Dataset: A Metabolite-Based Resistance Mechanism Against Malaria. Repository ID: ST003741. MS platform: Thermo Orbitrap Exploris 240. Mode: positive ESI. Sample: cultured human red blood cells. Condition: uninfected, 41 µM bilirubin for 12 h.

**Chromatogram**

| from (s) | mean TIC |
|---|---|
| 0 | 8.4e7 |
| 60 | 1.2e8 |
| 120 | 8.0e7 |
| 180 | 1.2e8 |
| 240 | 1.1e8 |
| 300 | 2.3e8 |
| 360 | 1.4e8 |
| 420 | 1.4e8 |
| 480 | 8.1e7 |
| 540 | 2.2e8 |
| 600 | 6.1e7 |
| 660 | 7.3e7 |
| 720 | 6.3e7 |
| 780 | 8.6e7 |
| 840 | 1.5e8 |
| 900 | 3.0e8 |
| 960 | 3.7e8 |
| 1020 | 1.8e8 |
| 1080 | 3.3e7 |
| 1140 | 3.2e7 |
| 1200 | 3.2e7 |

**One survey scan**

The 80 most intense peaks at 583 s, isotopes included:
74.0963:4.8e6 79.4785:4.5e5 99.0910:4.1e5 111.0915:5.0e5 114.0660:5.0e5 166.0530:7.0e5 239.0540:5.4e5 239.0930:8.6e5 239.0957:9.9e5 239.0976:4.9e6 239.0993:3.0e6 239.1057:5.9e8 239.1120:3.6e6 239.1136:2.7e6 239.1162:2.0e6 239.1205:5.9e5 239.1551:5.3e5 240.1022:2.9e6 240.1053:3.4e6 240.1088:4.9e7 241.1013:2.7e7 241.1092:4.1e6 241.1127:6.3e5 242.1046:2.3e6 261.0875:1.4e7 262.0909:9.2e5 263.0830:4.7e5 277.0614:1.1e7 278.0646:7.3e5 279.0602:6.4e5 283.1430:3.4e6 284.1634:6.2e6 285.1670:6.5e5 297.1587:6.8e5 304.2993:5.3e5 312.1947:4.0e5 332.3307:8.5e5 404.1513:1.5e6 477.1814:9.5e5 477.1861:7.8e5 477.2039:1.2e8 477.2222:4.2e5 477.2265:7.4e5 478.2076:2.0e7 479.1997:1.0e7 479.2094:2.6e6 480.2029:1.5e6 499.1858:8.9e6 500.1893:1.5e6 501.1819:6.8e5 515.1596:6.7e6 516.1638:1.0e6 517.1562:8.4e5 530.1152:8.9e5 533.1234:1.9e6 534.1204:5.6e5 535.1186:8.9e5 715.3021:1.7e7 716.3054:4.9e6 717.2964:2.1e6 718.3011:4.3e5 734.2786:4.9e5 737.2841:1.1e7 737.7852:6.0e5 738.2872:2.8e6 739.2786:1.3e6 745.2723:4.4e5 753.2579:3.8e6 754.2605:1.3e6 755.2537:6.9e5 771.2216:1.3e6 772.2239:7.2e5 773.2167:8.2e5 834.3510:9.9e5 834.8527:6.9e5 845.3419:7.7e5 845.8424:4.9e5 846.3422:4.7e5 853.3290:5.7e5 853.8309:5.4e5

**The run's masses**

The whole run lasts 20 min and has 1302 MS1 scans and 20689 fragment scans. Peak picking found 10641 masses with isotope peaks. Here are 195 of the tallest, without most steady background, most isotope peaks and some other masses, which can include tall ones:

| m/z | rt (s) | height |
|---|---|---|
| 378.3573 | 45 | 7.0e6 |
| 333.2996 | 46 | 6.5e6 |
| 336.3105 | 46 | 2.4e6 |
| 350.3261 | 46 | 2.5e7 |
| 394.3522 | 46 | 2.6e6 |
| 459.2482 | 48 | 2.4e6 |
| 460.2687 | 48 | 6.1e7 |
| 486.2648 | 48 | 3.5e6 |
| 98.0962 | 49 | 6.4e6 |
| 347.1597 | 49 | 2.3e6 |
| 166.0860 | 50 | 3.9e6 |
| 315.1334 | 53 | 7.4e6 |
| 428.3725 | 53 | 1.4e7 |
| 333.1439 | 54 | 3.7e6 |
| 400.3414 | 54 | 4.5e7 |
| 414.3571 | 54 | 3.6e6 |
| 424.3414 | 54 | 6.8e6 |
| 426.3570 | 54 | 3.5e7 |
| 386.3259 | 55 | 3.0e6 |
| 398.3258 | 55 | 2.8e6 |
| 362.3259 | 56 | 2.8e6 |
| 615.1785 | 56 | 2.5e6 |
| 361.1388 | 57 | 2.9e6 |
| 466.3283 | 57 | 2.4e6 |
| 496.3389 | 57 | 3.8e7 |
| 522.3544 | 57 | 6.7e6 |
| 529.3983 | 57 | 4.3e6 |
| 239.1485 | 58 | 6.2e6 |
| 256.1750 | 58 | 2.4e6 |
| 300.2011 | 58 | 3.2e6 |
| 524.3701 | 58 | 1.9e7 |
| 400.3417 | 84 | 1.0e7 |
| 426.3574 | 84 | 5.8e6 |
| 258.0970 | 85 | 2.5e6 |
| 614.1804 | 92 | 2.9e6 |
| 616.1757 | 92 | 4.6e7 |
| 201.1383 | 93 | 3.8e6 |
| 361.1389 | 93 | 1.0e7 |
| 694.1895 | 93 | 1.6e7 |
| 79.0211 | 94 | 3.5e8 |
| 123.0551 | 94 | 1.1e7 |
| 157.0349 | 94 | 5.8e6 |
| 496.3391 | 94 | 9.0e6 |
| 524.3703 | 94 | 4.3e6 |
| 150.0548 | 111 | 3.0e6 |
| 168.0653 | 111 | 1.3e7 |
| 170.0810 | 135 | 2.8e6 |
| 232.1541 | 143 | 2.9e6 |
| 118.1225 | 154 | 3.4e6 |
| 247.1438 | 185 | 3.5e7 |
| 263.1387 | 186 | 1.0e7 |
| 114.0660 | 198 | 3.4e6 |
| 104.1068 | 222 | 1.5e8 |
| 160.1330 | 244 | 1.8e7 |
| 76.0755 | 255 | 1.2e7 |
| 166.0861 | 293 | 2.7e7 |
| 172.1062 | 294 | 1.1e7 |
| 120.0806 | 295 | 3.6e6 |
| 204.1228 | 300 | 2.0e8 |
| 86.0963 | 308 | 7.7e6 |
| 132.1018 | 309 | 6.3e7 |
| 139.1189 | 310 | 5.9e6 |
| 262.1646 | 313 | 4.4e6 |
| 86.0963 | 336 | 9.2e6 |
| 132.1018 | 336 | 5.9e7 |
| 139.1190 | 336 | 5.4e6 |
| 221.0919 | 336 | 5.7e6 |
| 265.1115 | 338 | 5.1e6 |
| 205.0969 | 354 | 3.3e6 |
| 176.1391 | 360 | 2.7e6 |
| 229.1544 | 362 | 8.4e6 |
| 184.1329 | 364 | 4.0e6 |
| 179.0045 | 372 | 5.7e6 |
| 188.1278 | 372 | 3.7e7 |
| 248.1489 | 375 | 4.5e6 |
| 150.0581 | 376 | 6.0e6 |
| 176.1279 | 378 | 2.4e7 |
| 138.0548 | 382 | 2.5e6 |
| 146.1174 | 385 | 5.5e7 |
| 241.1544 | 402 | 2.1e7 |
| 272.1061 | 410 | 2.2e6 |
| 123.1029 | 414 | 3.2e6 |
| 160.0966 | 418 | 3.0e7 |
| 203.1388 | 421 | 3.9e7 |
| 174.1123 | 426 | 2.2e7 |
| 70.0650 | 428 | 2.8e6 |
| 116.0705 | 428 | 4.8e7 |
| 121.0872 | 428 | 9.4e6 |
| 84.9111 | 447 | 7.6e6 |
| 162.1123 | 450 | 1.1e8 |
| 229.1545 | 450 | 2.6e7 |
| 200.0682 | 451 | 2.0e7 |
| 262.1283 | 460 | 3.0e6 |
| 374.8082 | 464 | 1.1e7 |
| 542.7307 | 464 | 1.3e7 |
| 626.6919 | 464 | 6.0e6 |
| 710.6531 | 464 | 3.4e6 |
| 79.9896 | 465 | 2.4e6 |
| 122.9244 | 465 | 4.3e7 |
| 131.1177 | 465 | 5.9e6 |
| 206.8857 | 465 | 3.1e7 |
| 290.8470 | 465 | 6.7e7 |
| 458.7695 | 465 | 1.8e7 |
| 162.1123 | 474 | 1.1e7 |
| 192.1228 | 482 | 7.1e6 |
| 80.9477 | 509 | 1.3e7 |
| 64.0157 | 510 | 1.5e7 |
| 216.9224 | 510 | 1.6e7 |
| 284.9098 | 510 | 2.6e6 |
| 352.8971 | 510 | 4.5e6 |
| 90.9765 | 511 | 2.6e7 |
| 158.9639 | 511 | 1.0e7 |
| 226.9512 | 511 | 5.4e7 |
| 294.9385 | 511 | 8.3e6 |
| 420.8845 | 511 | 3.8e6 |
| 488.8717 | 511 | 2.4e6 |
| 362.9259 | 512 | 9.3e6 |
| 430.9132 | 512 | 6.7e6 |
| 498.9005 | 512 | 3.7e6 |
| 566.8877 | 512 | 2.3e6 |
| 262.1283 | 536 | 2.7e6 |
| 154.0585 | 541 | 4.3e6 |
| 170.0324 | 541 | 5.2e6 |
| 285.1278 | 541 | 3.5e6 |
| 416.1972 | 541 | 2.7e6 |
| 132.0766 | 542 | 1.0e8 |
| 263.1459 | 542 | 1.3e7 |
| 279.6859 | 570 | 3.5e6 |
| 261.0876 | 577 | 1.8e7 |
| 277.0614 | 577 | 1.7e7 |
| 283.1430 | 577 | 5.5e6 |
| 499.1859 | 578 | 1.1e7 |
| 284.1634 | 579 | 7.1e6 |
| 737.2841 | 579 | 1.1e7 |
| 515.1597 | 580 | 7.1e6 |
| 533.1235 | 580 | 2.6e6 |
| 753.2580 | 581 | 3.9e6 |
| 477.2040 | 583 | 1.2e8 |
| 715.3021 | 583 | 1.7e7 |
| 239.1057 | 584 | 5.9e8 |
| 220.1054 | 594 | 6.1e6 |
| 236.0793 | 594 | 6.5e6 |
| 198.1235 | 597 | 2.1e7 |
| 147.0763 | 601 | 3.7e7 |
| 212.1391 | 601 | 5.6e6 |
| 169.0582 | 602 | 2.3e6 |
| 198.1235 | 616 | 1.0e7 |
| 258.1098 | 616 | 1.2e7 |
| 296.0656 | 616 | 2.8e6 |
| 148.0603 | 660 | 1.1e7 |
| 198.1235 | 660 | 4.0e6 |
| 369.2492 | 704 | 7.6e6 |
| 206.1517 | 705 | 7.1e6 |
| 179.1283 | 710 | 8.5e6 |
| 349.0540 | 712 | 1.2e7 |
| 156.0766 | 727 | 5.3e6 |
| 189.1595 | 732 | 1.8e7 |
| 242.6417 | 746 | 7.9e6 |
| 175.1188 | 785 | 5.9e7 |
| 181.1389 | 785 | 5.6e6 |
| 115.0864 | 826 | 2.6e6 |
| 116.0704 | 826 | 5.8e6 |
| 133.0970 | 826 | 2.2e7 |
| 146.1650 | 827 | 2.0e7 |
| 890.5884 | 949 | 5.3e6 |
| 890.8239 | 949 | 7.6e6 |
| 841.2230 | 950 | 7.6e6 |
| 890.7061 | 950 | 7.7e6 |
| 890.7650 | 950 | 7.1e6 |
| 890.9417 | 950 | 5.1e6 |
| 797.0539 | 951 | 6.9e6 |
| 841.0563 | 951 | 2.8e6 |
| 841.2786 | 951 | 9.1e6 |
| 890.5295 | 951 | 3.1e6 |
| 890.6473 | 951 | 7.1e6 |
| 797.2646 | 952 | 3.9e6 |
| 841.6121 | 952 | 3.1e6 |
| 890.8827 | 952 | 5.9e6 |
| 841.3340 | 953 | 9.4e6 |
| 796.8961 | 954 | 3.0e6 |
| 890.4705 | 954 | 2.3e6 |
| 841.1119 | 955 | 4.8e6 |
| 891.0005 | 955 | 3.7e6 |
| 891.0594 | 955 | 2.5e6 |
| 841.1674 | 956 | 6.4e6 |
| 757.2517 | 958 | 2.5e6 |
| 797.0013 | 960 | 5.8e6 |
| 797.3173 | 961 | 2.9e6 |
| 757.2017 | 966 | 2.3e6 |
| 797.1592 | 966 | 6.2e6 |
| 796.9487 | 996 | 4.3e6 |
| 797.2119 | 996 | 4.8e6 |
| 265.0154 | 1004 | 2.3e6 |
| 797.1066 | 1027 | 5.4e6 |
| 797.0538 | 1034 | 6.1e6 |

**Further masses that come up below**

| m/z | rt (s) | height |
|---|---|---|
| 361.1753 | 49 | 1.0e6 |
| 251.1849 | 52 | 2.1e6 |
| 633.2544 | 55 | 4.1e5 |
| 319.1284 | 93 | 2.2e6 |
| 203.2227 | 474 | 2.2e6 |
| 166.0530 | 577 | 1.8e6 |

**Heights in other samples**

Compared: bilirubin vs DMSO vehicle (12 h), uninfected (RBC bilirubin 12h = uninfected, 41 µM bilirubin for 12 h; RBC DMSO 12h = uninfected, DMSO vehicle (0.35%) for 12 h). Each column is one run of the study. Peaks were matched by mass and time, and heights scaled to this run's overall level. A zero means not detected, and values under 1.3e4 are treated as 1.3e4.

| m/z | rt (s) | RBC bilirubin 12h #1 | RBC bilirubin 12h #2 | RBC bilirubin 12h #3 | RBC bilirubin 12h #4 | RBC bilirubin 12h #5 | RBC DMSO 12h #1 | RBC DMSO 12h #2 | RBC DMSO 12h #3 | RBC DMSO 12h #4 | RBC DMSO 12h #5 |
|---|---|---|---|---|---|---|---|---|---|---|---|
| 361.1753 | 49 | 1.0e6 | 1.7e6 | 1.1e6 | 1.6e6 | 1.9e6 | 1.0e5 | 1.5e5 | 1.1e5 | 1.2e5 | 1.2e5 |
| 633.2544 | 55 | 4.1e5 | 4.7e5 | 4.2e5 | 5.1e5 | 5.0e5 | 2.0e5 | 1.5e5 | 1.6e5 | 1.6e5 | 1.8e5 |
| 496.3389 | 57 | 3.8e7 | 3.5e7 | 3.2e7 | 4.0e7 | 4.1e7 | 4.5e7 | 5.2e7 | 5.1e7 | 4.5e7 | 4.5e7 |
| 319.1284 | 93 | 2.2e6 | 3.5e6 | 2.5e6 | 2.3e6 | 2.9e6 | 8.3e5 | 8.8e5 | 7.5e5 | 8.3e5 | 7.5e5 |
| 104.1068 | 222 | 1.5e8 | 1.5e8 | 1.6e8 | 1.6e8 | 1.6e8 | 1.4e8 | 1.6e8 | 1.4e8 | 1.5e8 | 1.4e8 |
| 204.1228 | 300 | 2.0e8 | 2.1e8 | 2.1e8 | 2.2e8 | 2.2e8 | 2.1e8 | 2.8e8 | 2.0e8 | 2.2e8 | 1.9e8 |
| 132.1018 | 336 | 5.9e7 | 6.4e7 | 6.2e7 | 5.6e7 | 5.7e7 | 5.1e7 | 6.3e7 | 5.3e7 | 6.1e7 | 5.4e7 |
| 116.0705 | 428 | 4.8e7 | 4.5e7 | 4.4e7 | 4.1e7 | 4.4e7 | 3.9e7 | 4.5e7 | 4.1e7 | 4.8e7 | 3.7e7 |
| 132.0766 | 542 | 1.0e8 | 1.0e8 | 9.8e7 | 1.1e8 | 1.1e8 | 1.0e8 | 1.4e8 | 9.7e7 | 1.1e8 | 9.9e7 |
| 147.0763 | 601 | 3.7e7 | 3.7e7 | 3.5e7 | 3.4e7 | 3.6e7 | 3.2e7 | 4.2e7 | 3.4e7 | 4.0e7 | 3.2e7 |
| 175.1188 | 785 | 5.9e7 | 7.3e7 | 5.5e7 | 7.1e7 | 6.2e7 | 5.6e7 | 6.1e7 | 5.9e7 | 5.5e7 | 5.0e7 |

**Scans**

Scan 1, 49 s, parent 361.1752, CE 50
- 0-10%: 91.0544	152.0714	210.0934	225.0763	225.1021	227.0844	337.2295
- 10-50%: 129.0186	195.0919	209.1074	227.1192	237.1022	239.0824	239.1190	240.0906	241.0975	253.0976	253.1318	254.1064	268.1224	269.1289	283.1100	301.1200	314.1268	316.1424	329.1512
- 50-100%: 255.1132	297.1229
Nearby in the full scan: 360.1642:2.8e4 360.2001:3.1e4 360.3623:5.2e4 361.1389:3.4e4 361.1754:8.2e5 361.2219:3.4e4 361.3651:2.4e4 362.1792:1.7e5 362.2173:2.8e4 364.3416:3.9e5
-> Ion C19H25N2O5+, likely [M+H]+ of C19H24N2O5; structure open. Confidence 0.88.
Fragment ions: 91.0544 C7H7+; 129.0186 C5H5O4+; 152.0714 C8H10NO2+; 195.0919 C13H11N2+ loss of C6H14O5; 209.1074 C14H13N2+ loss of C5H12O5; 225.0763 C11H13O5+ loss of C8H12N2; 225.1021 C14H13N2O+ loss of C5H12O4; 241.0975 C14H13N2O2+ loss of C5H12O3; 255.1132 C15H15N2O2+ loss of C4H10O3; 269.1289 C16H17N2O2+ loss of C3H8O3; 297.1229 C17H17N2O3+; 314.1268 C17H18N2O4+•; 316.1424 C17H20N2O4+•

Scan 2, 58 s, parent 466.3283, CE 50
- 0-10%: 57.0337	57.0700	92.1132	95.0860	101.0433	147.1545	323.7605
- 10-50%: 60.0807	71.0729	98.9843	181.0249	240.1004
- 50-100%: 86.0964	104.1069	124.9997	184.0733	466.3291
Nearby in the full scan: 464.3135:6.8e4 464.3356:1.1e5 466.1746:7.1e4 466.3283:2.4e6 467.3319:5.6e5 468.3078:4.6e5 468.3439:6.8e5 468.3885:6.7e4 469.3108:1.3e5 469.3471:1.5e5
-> Lipid LPC O-15:1 (C23H48NO6P, [M+H]+); chains and positions are not fixed. Confidence 0.99.
Fragment ions: 60.0807 C3H10N+; 86.0964 C5H12N+; 98.9843 H4O4P+; 104.1069 C5H14NO+; 124.9997 C2H6O4P+; 184.0733 C5H15NO4P+; 466.3291 C23H49NO6P+ (precursor)

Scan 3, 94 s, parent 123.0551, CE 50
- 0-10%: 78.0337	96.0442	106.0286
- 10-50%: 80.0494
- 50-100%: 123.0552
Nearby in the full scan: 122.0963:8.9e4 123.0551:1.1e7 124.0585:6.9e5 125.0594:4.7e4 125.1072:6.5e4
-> Likely Nicotinamide, NC(=O)c1cccnc1 or a close isomer (C6H6N2O, [M+H]+). Confidence 0.73. Class: Pyridines and derivatives.
Candidates for C6H6N2O [M+H]+, with the chance of each: 45% Nicotinamide, NC(=O)c1cccnc1; 55% not listed
Fragment ions: 78.0337 C5H4N+ loss of CH3NO; 80.0494 C5H6N+ loss of HNCO; 96.0442 C5H6NO+ loss of HCN; 106.0286 C6H4NO+ loss of NH3; 123.0552 C6H7N2O+ (precursor)

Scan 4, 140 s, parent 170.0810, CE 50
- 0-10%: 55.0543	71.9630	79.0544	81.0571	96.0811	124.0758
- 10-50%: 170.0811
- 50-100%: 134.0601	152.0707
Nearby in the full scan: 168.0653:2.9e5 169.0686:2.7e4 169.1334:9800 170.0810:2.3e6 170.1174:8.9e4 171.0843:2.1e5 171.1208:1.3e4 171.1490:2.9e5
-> Putatively pyridoxine (C8H11NO3, [M+H]+): Cc1ncc(CO)c(CO)c1O. (Organoheterocyclic compounds > Pyridines and derivatives).
Fragment ions: 79.0544 C6H7+ loss of C2H5NO3; 96.0811 C6H10N+ loss of C2H2O3; 124.0758 C7H10NO+ loss of CH2O2; 134.0601 C8H8NO+ loss of 2 H2O; 152.0707 C8H10NO2+ loss of H2O; 170.0811 C8H12NO3+ (precursor)

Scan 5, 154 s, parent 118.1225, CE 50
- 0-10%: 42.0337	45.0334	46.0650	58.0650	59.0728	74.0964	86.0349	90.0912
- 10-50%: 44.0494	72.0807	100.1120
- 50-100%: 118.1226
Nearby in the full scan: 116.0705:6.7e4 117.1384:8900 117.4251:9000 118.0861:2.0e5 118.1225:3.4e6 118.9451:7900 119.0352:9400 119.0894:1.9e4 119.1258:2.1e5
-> C6H15NO, seen as [M+H]+. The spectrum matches N,N-Diethylethanolamine, CCN(CC)CCO (MSI level 2). Belongs to Organic nitrogen compounds > Organonitrogen compounds.
Fragment ions: 44.0494 C2H6N+ loss of C4H10O; 45.0334 C2H5O+ loss of C4H11N; 72.0807 C4H10N+ loss of C2H6O; 74.0964 C4H12N+ loss of C2H4O; 100.1120 C6H14N+ loss of H2O; 118.1226 C6H16NO+ (precursor)

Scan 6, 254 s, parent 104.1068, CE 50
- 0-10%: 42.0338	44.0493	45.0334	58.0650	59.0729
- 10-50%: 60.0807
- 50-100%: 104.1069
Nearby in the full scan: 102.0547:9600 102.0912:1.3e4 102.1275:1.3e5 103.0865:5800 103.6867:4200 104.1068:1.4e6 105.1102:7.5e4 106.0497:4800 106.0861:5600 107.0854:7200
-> Putatively Choline (C5H14NO, [M]+): C[N+](C)(C)CCO Stereochemistry is not determined. Class: Organic nitrogen compounds > Organonitrogen compounds.
Fragment ions: 44.0493 C2H6N+ loss of C3H8O; 45.0334 C2H5O+ loss of C3H9N; 58.0650 C3H8N+ dimethyliminium; 60.0807 C3H10N+ protonated trimethylamine; 104.1069 C5H14NO+ (precursor)

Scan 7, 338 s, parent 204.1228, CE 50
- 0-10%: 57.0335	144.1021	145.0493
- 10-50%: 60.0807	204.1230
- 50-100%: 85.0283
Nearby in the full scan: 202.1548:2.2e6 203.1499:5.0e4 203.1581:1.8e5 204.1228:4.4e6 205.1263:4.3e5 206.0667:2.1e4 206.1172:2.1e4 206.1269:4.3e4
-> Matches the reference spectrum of Acetylcarnitine. Formula C9H17NO4, ion [M+H]+, structure CC(=O)OC(CC(=O)[O-])C[N+](C)(C)C. Isomers are not excluded. (Lipids and lipid-like molecules > Fatty Acyls).
Fragment ions: 57.0335 C3H5O+ loss of C6H13NO3; 60.0807 C3H10N+ protonated trimethylamine; 85.0283 C4H5O2+ acylcarnitine marker; 144.1021 C7H14NO2+ loss of C2H4O2; 145.0493 C6H9O4+ loss of C3H9N; 204.1230 C9H18NO4+ (precursor)

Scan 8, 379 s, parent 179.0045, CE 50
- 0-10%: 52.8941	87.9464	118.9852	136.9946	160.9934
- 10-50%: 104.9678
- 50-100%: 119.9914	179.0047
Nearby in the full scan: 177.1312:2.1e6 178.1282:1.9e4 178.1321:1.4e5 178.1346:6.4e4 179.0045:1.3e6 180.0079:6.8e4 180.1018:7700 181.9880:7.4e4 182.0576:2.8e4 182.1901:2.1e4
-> C5H11AsO2, seen as [M+H]+. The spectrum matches Arsenobetaine, C[As+](C)(C)CC(=O)[O-] (MSI level 2). Compound class: Carboxylic acids and derivatives.

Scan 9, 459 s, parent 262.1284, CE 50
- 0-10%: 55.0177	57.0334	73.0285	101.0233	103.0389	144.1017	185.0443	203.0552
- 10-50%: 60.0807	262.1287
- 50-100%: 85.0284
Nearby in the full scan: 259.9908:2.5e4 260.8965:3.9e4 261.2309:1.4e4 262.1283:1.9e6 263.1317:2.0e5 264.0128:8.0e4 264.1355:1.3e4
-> [M+H]+ of CAR 4:1;O2, C11H19NO6; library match, given at the level the spectrum supports. Only the carbons, unsaturation and extra oxygens of the chain are known. Belongs to acylcarnitine.
Fragment ions: 57.0334 C3H5O+; 60.0807 C3H10N+; 73.0285 C3H5O2+ loss of C8H15NO4; 85.0284 C4H5O2+ loss of C7H15NO4; 101.0233 C4H5O3+ loss of C7H15NO3; 103.0389 C4H7O3+ loss of C7H13NO3; 144.1017 C7H14NO2+ loss of C4H6O4; 185.0443 C8H9O5+; 203.0552 C8H11O6+ loss of C3H9N; 262.1287 C11H20NO6+ (precursor)

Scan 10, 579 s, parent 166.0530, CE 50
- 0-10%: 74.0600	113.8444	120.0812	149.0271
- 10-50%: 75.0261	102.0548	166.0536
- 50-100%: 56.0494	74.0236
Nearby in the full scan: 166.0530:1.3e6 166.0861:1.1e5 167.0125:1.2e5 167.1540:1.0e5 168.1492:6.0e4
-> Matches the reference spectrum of Methionine sulfoxide. Formula C5H11NO3S, ion [M+H]+, structure CS(=O)CCC(N)C(=O)O. (Organic acids and derivatives / Carboxylic acids and derivatives).
Fragment ions: 56.0494 C3H6N+ loss of C2H6O3S; 74.0236 C2H4NO2+ loss of C3H8OS; 74.0600 C3H8NO+ loss of C2H4O2S; 102.0548 C4H8NO2+ (piece *CCC(N)C(=O)O); 149.0271 C5H9O3S+ loss of NH3; 166.0536 C5H12NO3S+ (precursor)

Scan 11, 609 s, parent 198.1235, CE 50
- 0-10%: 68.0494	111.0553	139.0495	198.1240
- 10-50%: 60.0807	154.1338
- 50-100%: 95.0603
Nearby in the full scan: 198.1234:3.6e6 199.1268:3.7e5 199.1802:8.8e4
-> Likely Hercynine, C[N+](C)(C)C(Cc1cnc[nH]1)C(=O)[O-] (C9H15N3O2, [M+H]+). Confidence 0.71. Class: Carboxylic acids and derivatives.
Candidates for C9H15N3O2 [M+H]+, with the chance of each: 71% Hercynine, C[N+](C)(C)C(Cc1cnc[nH]1)C(=O)[O-]; 29% not listed
Fragment ions: 60.0807 C3H10N+ protonated trimethylamine; 68.0494 C4H6N+ loss of C5H10N2O2; 95.0603 C5H7N2+ loss of C4H9NO2; 154.1338 C8H16N3+ loss of CO2; 198.1240 C9H16N3O2+ (precursor)

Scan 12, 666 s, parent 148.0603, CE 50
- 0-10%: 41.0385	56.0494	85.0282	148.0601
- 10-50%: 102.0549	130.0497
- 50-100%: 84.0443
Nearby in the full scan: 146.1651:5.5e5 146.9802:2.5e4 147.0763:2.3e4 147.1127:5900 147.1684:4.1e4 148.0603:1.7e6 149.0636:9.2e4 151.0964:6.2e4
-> Level 2: glutamic acid | C5H9NO4 | [M+H]+ | NC(CCC(=O)O)C(=O)O. (Organic acids and derivatives / Carboxylic acids and derivatives).
Fragment ions: 56.0494 C3H6N+ loss of C2H4O4; 84.0443 C4H6NO+ loss of CH2O2 + H2O; 85.0282 C4H5O2+ loss of CH5NO2; 102.0549 C4H8NO2+ loss of CH2O2; 130.0497 C5H8NO3+ loss of H2O; 148.0601 C5H10NO4+ (precursor)

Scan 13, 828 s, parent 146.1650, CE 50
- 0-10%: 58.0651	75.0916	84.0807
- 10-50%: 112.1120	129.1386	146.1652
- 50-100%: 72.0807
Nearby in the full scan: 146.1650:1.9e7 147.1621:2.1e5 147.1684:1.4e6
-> Neutral formula C7H19N3 ([M+H]+); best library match spermidine, SMILES NCCCCNCCCN. Regioisomers cannot be ruled out by MS2. (Organic nitrogen compounds > Organonitrogen compounds).
Fragment ions: 58.0651 C3H8N+ loss of C4H12N2; 72.0807 C4H10N+ (piece *CCCCN); 75.0916 C3H11N2+ loss of C4H9N; 129.1386 C7H17N2+ loss of NH3; 146.1652 C7H20N3+ (precursor)

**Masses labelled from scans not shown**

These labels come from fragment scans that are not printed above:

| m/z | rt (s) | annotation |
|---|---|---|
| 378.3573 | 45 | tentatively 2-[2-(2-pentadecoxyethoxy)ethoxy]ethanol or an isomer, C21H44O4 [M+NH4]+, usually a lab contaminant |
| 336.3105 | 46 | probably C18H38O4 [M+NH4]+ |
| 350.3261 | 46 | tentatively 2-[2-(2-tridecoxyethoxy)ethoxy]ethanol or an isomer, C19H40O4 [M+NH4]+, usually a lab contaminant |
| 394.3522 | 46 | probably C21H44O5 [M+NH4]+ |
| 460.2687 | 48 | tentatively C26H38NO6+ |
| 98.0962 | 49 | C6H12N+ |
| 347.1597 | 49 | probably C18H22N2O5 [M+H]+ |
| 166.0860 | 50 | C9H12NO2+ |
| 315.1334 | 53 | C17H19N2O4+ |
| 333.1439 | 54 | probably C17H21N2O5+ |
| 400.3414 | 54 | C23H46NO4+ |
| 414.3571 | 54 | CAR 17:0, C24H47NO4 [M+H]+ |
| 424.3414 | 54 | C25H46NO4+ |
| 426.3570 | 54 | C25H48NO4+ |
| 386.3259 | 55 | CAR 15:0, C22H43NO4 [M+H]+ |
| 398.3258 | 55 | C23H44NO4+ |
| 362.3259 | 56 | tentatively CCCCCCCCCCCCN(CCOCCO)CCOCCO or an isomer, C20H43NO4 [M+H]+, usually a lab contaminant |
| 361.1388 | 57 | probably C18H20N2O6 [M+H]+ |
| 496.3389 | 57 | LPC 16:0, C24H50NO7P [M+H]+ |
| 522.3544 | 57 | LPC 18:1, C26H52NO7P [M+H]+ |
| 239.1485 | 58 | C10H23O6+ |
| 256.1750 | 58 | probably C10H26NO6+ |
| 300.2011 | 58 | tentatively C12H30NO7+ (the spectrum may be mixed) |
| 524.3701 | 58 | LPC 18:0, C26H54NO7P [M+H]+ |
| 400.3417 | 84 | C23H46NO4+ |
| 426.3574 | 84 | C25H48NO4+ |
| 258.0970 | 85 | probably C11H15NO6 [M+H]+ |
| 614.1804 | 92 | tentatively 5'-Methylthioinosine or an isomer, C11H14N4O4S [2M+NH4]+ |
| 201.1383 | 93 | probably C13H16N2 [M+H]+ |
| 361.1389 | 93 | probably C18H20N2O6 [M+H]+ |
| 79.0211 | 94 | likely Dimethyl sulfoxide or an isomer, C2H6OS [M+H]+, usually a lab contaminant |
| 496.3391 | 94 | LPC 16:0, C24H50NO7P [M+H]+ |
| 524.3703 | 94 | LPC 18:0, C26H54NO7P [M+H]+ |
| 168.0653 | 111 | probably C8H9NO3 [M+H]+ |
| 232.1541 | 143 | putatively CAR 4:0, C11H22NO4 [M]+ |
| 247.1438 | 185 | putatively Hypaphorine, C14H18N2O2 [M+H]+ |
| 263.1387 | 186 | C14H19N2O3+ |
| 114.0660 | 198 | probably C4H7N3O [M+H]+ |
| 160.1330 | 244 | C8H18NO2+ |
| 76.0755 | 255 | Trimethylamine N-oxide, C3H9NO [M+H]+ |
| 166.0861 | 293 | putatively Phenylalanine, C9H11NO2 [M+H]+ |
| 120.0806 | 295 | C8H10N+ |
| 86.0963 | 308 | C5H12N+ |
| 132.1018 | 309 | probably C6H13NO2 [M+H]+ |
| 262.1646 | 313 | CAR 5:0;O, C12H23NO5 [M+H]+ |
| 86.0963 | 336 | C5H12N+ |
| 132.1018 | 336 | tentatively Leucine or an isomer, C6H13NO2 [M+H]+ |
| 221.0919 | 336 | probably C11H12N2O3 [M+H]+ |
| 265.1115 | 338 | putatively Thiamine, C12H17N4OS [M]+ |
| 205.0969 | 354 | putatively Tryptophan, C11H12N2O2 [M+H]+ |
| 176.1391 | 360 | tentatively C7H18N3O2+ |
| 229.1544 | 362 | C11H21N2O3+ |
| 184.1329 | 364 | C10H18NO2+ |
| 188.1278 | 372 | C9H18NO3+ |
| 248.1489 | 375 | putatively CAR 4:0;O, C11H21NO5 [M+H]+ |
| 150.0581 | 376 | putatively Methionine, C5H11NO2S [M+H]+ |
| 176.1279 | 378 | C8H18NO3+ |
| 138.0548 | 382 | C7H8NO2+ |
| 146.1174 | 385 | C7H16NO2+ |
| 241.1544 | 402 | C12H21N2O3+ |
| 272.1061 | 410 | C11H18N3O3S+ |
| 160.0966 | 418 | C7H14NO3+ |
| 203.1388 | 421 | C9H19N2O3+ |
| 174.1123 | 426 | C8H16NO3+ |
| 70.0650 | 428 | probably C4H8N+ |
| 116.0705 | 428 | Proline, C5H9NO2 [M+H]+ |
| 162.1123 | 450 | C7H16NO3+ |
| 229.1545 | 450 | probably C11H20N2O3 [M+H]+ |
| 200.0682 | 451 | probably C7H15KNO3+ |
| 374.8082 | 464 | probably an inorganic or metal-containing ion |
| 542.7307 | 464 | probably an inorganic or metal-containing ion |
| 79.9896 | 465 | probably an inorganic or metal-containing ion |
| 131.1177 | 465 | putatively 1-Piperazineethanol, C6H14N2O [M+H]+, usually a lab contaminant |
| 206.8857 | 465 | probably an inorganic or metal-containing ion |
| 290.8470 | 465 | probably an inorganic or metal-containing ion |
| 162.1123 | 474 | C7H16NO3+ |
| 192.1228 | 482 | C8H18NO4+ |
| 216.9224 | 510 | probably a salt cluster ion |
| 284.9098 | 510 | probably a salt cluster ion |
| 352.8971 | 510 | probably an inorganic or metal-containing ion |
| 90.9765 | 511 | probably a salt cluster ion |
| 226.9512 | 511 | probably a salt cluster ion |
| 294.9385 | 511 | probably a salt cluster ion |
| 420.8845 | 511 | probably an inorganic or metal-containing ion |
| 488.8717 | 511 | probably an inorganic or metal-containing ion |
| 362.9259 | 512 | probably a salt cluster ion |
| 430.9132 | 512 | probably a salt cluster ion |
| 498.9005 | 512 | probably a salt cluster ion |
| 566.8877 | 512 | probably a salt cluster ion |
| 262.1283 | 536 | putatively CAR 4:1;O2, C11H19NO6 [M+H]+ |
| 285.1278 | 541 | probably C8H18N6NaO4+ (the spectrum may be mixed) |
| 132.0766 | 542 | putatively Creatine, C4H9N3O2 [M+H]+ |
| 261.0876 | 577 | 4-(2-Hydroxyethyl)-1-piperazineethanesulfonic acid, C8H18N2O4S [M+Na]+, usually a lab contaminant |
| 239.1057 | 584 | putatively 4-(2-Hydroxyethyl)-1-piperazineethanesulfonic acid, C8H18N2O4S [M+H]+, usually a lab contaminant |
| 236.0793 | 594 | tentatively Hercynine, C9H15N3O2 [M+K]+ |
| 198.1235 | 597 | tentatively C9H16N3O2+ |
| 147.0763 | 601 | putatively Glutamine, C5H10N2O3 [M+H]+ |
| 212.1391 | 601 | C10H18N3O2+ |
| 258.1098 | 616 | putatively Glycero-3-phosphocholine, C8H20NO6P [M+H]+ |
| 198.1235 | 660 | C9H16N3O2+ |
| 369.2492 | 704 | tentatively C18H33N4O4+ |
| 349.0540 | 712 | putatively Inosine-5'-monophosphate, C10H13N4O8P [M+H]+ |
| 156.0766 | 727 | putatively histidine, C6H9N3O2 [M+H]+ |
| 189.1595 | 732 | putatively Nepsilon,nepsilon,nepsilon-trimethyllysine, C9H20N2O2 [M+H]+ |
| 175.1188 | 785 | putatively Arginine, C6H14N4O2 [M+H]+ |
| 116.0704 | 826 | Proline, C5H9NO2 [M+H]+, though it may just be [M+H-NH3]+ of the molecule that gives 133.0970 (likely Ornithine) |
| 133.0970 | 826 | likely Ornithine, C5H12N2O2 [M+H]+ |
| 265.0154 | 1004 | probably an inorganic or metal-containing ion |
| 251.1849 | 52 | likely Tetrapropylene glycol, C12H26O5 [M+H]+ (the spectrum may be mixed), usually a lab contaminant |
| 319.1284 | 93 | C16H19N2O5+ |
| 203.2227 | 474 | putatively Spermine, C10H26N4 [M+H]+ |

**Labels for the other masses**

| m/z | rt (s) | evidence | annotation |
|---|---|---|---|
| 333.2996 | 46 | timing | probably [M+H]+ of the molecule that gives 350.3261 (tentatively 2-[2-(2-tridecoxyethoxy)ethoxy]ethanol or an isomer), usually a lab contaminant |
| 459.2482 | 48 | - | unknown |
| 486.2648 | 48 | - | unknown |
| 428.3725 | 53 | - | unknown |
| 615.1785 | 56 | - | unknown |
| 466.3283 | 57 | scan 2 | LPC O-15:1, C23H48NO6P [M+H]+ |
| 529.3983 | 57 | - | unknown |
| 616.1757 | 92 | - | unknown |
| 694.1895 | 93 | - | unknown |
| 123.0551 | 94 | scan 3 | likely Nicotinamide or an isomer, C6H6N2O [M+H]+ |
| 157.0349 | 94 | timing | probably [2M+H]+ of the molecule that gives 79.0211 (likely Dimethyl sulfoxide or an isomer), usually a lab contaminant |
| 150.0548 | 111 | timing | probably [M+H-H2O]+ of the molecule that gives 168.0653 (C8H9NO3) |
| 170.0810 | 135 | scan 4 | putatively pyridoxine, C8H11NO3 [M+H]+ |
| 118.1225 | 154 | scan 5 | putatively N,N-Diethylethanolamine, C6H15NO [M+H]+, usually a lab contaminant |
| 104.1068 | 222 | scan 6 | putatively Choline, C5H14NO [M]+ |
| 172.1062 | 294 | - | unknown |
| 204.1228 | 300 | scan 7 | putatively Acetylcarnitine, C9H17NO4 [M+H]+ |
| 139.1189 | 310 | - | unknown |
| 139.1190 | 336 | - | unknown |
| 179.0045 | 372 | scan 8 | putatively Arsenobetaine, C5H11AsO2 [M+H]+ |
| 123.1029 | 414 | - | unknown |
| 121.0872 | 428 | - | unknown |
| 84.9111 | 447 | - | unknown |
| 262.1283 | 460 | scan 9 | putatively CAR 4:1;O2, C11H19NO6 [M+H]+ |
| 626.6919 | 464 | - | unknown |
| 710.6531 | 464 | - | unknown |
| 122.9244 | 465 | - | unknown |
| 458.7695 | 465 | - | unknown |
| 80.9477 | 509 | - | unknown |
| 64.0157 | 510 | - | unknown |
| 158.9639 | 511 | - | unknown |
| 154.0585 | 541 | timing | probably [M+Na]+ of the molecule that gives 132.0766 (putatively Creatine) |
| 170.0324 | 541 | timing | probably [M+K]+ of the molecule that gives 132.0766 (putatively Creatine) |
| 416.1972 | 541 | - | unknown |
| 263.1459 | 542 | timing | probably [2M+H]+ of the molecule that gives 132.0766 (putatively Creatine) |
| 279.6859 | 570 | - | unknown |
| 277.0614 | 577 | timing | probably [M+K]+ of the molecule that gives 261.0876 (C8H18N2O4S), usually a lab contaminant |
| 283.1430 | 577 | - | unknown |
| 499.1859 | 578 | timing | probably [2M+Na]+ of the molecule that gives 261.0876 (C8H18N2O4S), usually a lab contaminant |
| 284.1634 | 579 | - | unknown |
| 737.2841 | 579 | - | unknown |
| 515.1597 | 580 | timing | probably [2M+K]+ of the molecule that gives 261.0876 (C8H18N2O4S), usually a lab contaminant |
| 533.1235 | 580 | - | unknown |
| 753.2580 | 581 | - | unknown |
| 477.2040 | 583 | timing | probably [2M+H]+ of the molecule that gives 239.1057 (C8H18N2O4S), usually a lab contaminant |
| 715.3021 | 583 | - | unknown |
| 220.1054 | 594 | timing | probably [M+Na]+ of the molecule that gives 236.0793 (tentatively Hercynine) |
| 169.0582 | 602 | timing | probably [M+Na]+ of the molecule that gives 147.0763 (putatively Glutamine) |
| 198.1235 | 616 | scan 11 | likely Hercynine, C9H15N3O2 [M+H]+ |
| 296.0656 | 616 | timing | probably [M+K]+ of the molecule that gives 258.1098 (putatively Glycero-3-phosphocholine) |
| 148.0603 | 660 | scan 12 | putatively glutamic acid, C5H9NO4 [M+H]+ |
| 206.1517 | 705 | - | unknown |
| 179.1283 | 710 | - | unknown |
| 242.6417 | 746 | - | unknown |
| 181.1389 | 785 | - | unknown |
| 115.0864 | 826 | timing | probably [M+H-H2O]+ of the molecule that gives 133.0970 (likely Ornithine) |
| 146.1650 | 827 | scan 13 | putatively spermidine, C7H19N3 [M+H]+ |
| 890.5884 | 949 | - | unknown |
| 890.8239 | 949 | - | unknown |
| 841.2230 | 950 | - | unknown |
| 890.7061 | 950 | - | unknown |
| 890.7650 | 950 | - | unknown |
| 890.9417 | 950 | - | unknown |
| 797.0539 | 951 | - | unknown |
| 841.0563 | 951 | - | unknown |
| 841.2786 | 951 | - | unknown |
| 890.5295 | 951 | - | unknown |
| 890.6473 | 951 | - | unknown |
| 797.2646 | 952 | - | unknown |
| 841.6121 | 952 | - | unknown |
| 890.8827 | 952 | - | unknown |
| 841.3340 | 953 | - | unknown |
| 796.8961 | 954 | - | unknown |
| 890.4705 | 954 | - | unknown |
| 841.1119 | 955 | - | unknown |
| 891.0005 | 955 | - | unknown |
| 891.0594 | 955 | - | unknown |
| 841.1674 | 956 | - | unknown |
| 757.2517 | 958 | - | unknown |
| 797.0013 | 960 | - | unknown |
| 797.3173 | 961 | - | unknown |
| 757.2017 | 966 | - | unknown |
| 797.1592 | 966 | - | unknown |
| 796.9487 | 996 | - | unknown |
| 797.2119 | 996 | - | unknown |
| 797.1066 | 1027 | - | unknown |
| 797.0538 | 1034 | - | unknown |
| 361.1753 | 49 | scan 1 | probably C19H24N2O5 [M+H]+ |
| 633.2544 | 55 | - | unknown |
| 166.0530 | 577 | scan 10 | putatively Methionine sulfoxide, C5H11NO3S [M+H]+ |

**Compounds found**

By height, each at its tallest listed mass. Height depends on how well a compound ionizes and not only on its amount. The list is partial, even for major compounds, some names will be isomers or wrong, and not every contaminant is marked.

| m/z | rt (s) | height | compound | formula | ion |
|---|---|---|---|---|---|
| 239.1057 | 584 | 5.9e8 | putatively 4-(2-Hydroxyethyl)-1-piperazineethanesulfonic acid, usually a lab contaminant | C8H18N2O4S | [M+H]+ |
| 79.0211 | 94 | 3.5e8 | likely Dimethyl sulfoxide or an isomer, usually a lab contaminant | C2H6OS | [M+H]+ |
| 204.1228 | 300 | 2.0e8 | putatively Acetylcarnitine | C9H17NO4 | [M+H]+ |
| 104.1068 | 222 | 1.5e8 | putatively Choline | C5H14NO | [M]+ |
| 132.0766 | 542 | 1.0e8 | putatively Creatine | C4H9N3O2 | [M+H]+ |
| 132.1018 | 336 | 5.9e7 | tentatively Leucine or an isomer | C6H13NO2 | [M+H]+ |
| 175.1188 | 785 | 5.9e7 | putatively Arginine | C6H14N4O2 | [M+H]+ |
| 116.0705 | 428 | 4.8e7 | Proline | C5H9NO2 | [M+H]+ |
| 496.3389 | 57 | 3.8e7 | LPC 16:0 | C24H50NO7P | [M+H]+ |
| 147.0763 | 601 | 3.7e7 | putatively Glutamine | C5H10N2O3 | [M+H]+ |
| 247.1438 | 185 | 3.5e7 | putatively Hypaphorine | C14H18N2O2 | [M+H]+ |
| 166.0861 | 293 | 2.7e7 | putatively Phenylalanine | C9H11NO2 | [M+H]+ |
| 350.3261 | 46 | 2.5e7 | tentatively 2-[2-(2-tridecoxyethoxy)ethoxy]ethanol or an isomer, usually a lab contaminant | C19H40O4 | [M+NH4]+ |
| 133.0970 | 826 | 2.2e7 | likely Ornithine | C5H12N2O2 | [M+H]+ |
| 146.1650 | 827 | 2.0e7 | putatively spermidine | C7H19N3 | [M+H]+ |
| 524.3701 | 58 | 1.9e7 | LPC 18:0 | C26H54NO7P | [M+H]+ |
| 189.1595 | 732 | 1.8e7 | putatively Nepsilon,nepsilon,nepsilon-trimethyllysine | C9H20N2O2 | [M+H]+ |
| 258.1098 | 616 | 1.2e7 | putatively Glycero-3-phosphocholine | C8H20NO6P | [M+H]+ |
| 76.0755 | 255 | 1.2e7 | Trimethylamine N-oxide | C3H9NO | [M+H]+ |
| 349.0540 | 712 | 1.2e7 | putatively Inosine-5'-monophosphate | C10H13N4O8P | [M+H]+ |
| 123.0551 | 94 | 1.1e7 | likely Nicotinamide or an isomer | C6H6N2O | [M+H]+ |
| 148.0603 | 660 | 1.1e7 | putatively glutamic acid | C5H9NO4 | [M+H]+ |
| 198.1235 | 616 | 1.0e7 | likely Hercynine | C9H15N3O2 | [M+H]+ |
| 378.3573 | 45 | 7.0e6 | tentatively 2-[2-(2-pentadecoxyethoxy)ethoxy]ethanol or an isomer, usually a lab contaminant | C21H44O4 | [M+NH4]+ |
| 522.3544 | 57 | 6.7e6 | LPC 18:1 | C26H52NO7P | [M+H]+ |
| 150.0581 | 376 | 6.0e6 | putatively Methionine | C5H11NO2S | [M+H]+ |
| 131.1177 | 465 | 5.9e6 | putatively 1-Piperazineethanol, usually a lab contaminant | C6H14N2O | [M+H]+ |
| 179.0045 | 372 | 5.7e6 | putatively Arsenobetaine | C5H11AsO2 | [M+H]+ |
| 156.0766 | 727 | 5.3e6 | putatively histidine | C6H9N3O2 | [M+H]+ |
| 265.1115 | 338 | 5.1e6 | putatively Thiamine | C12H17N4OS | [M]+ |
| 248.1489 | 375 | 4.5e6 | putatively CAR 4:0;O | C11H21NO5 | [M+H]+ |
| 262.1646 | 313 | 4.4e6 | CAR 5:0;O | C12H23NO5 | [M+H]+ |
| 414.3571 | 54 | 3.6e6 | CAR 17:0 | C24H47NO4 | [M+H]+ |
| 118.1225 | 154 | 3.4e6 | putatively N,N-Diethylethanolamine, usually a lab contaminant | C6H15NO | [M+H]+ |
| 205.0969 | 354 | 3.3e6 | putatively Tryptophan | C11H12N2O2 | [M+H]+ |
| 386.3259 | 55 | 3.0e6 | CAR 15:0 | C22H43NO4 | [M+H]+ |
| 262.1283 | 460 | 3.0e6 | putatively CAR 4:1;O2 | C11H19NO6 | [M+H]+ |
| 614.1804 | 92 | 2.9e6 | tentatively 5'-Methylthioinosine or an isomer | C11H14N4O4S | [2M+NH4]+ |
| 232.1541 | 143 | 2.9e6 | putatively CAR 4:0 | C11H22NO4 | [M]+ |
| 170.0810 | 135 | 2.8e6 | putatively pyridoxine | C8H11NO3 | [M+H]+ |
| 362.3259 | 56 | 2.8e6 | tentatively CCCCCCCCCCCCN(CCOCCO)CCOCCO or an isomer, usually a lab contaminant | C20H43NO4 | [M+H]+ |
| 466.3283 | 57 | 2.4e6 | LPC O-15:1 | C23H48NO6P | [M+H]+ |
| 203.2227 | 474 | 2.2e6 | putatively Spermine | C10H26N4 | [M+H]+ |
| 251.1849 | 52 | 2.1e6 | likely Tetrapropylene glycol (the spectrum may be mixed), usually a lab contaminant | C12H26O5 | [M+H]+ |
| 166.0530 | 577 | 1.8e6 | putatively Methionine sulfoxide | C5H11NO3S | [M+H]+ |

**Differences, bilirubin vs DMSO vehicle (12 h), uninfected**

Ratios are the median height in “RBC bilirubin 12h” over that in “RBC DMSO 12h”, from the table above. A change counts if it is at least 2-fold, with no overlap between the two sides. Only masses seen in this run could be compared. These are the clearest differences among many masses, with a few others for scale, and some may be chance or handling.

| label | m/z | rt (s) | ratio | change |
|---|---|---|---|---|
| probably C19H24N2O5 [M+H]+ | 361.1753 | 49 | 13 | more in RBC bilirubin 12h |
| C16H19N2O5+ | 319.1284 | 93 | 3 | more in RBC bilirubin 12h |
| unknown | 633.2544 | 55 | 2.9 | more in RBC bilirubin 12h |
| putatively Choline, C5H14NO [M]+ | 104.1068 | 222 | 1.1 | not clearly different |
| putatively Arginine, C6H14N4O2 [M+H]+ | 175.1188 | 785 | 1.1 | not clearly different |
| tentatively Leucine or an isomer, C6H13NO2 [M+H]+ | 132.1018 | 336 | 1.1 | not clearly different |
| Proline, C5H9NO2 [M+H]+ | 116.0705 | 428 | 1.1 | not clearly different |
| putatively Glutamine, C5H10N2O3 [M+H]+ | 147.0763 | 601 | 1.1 | not clearly different |
| putatively Acetylcarnitine, C9H17NO4 [M+H]+ | 204.1228 | 300 | 1 | not clearly different |
| putatively Creatine, C4H9N3O2 [M+H]+ | 132.0766 | 542 | 1 | not clearly different |
| LPC 16:0, C24H50NO7P [M+H]+ | 496.3389 | 57 | 0.84 | not clearly different |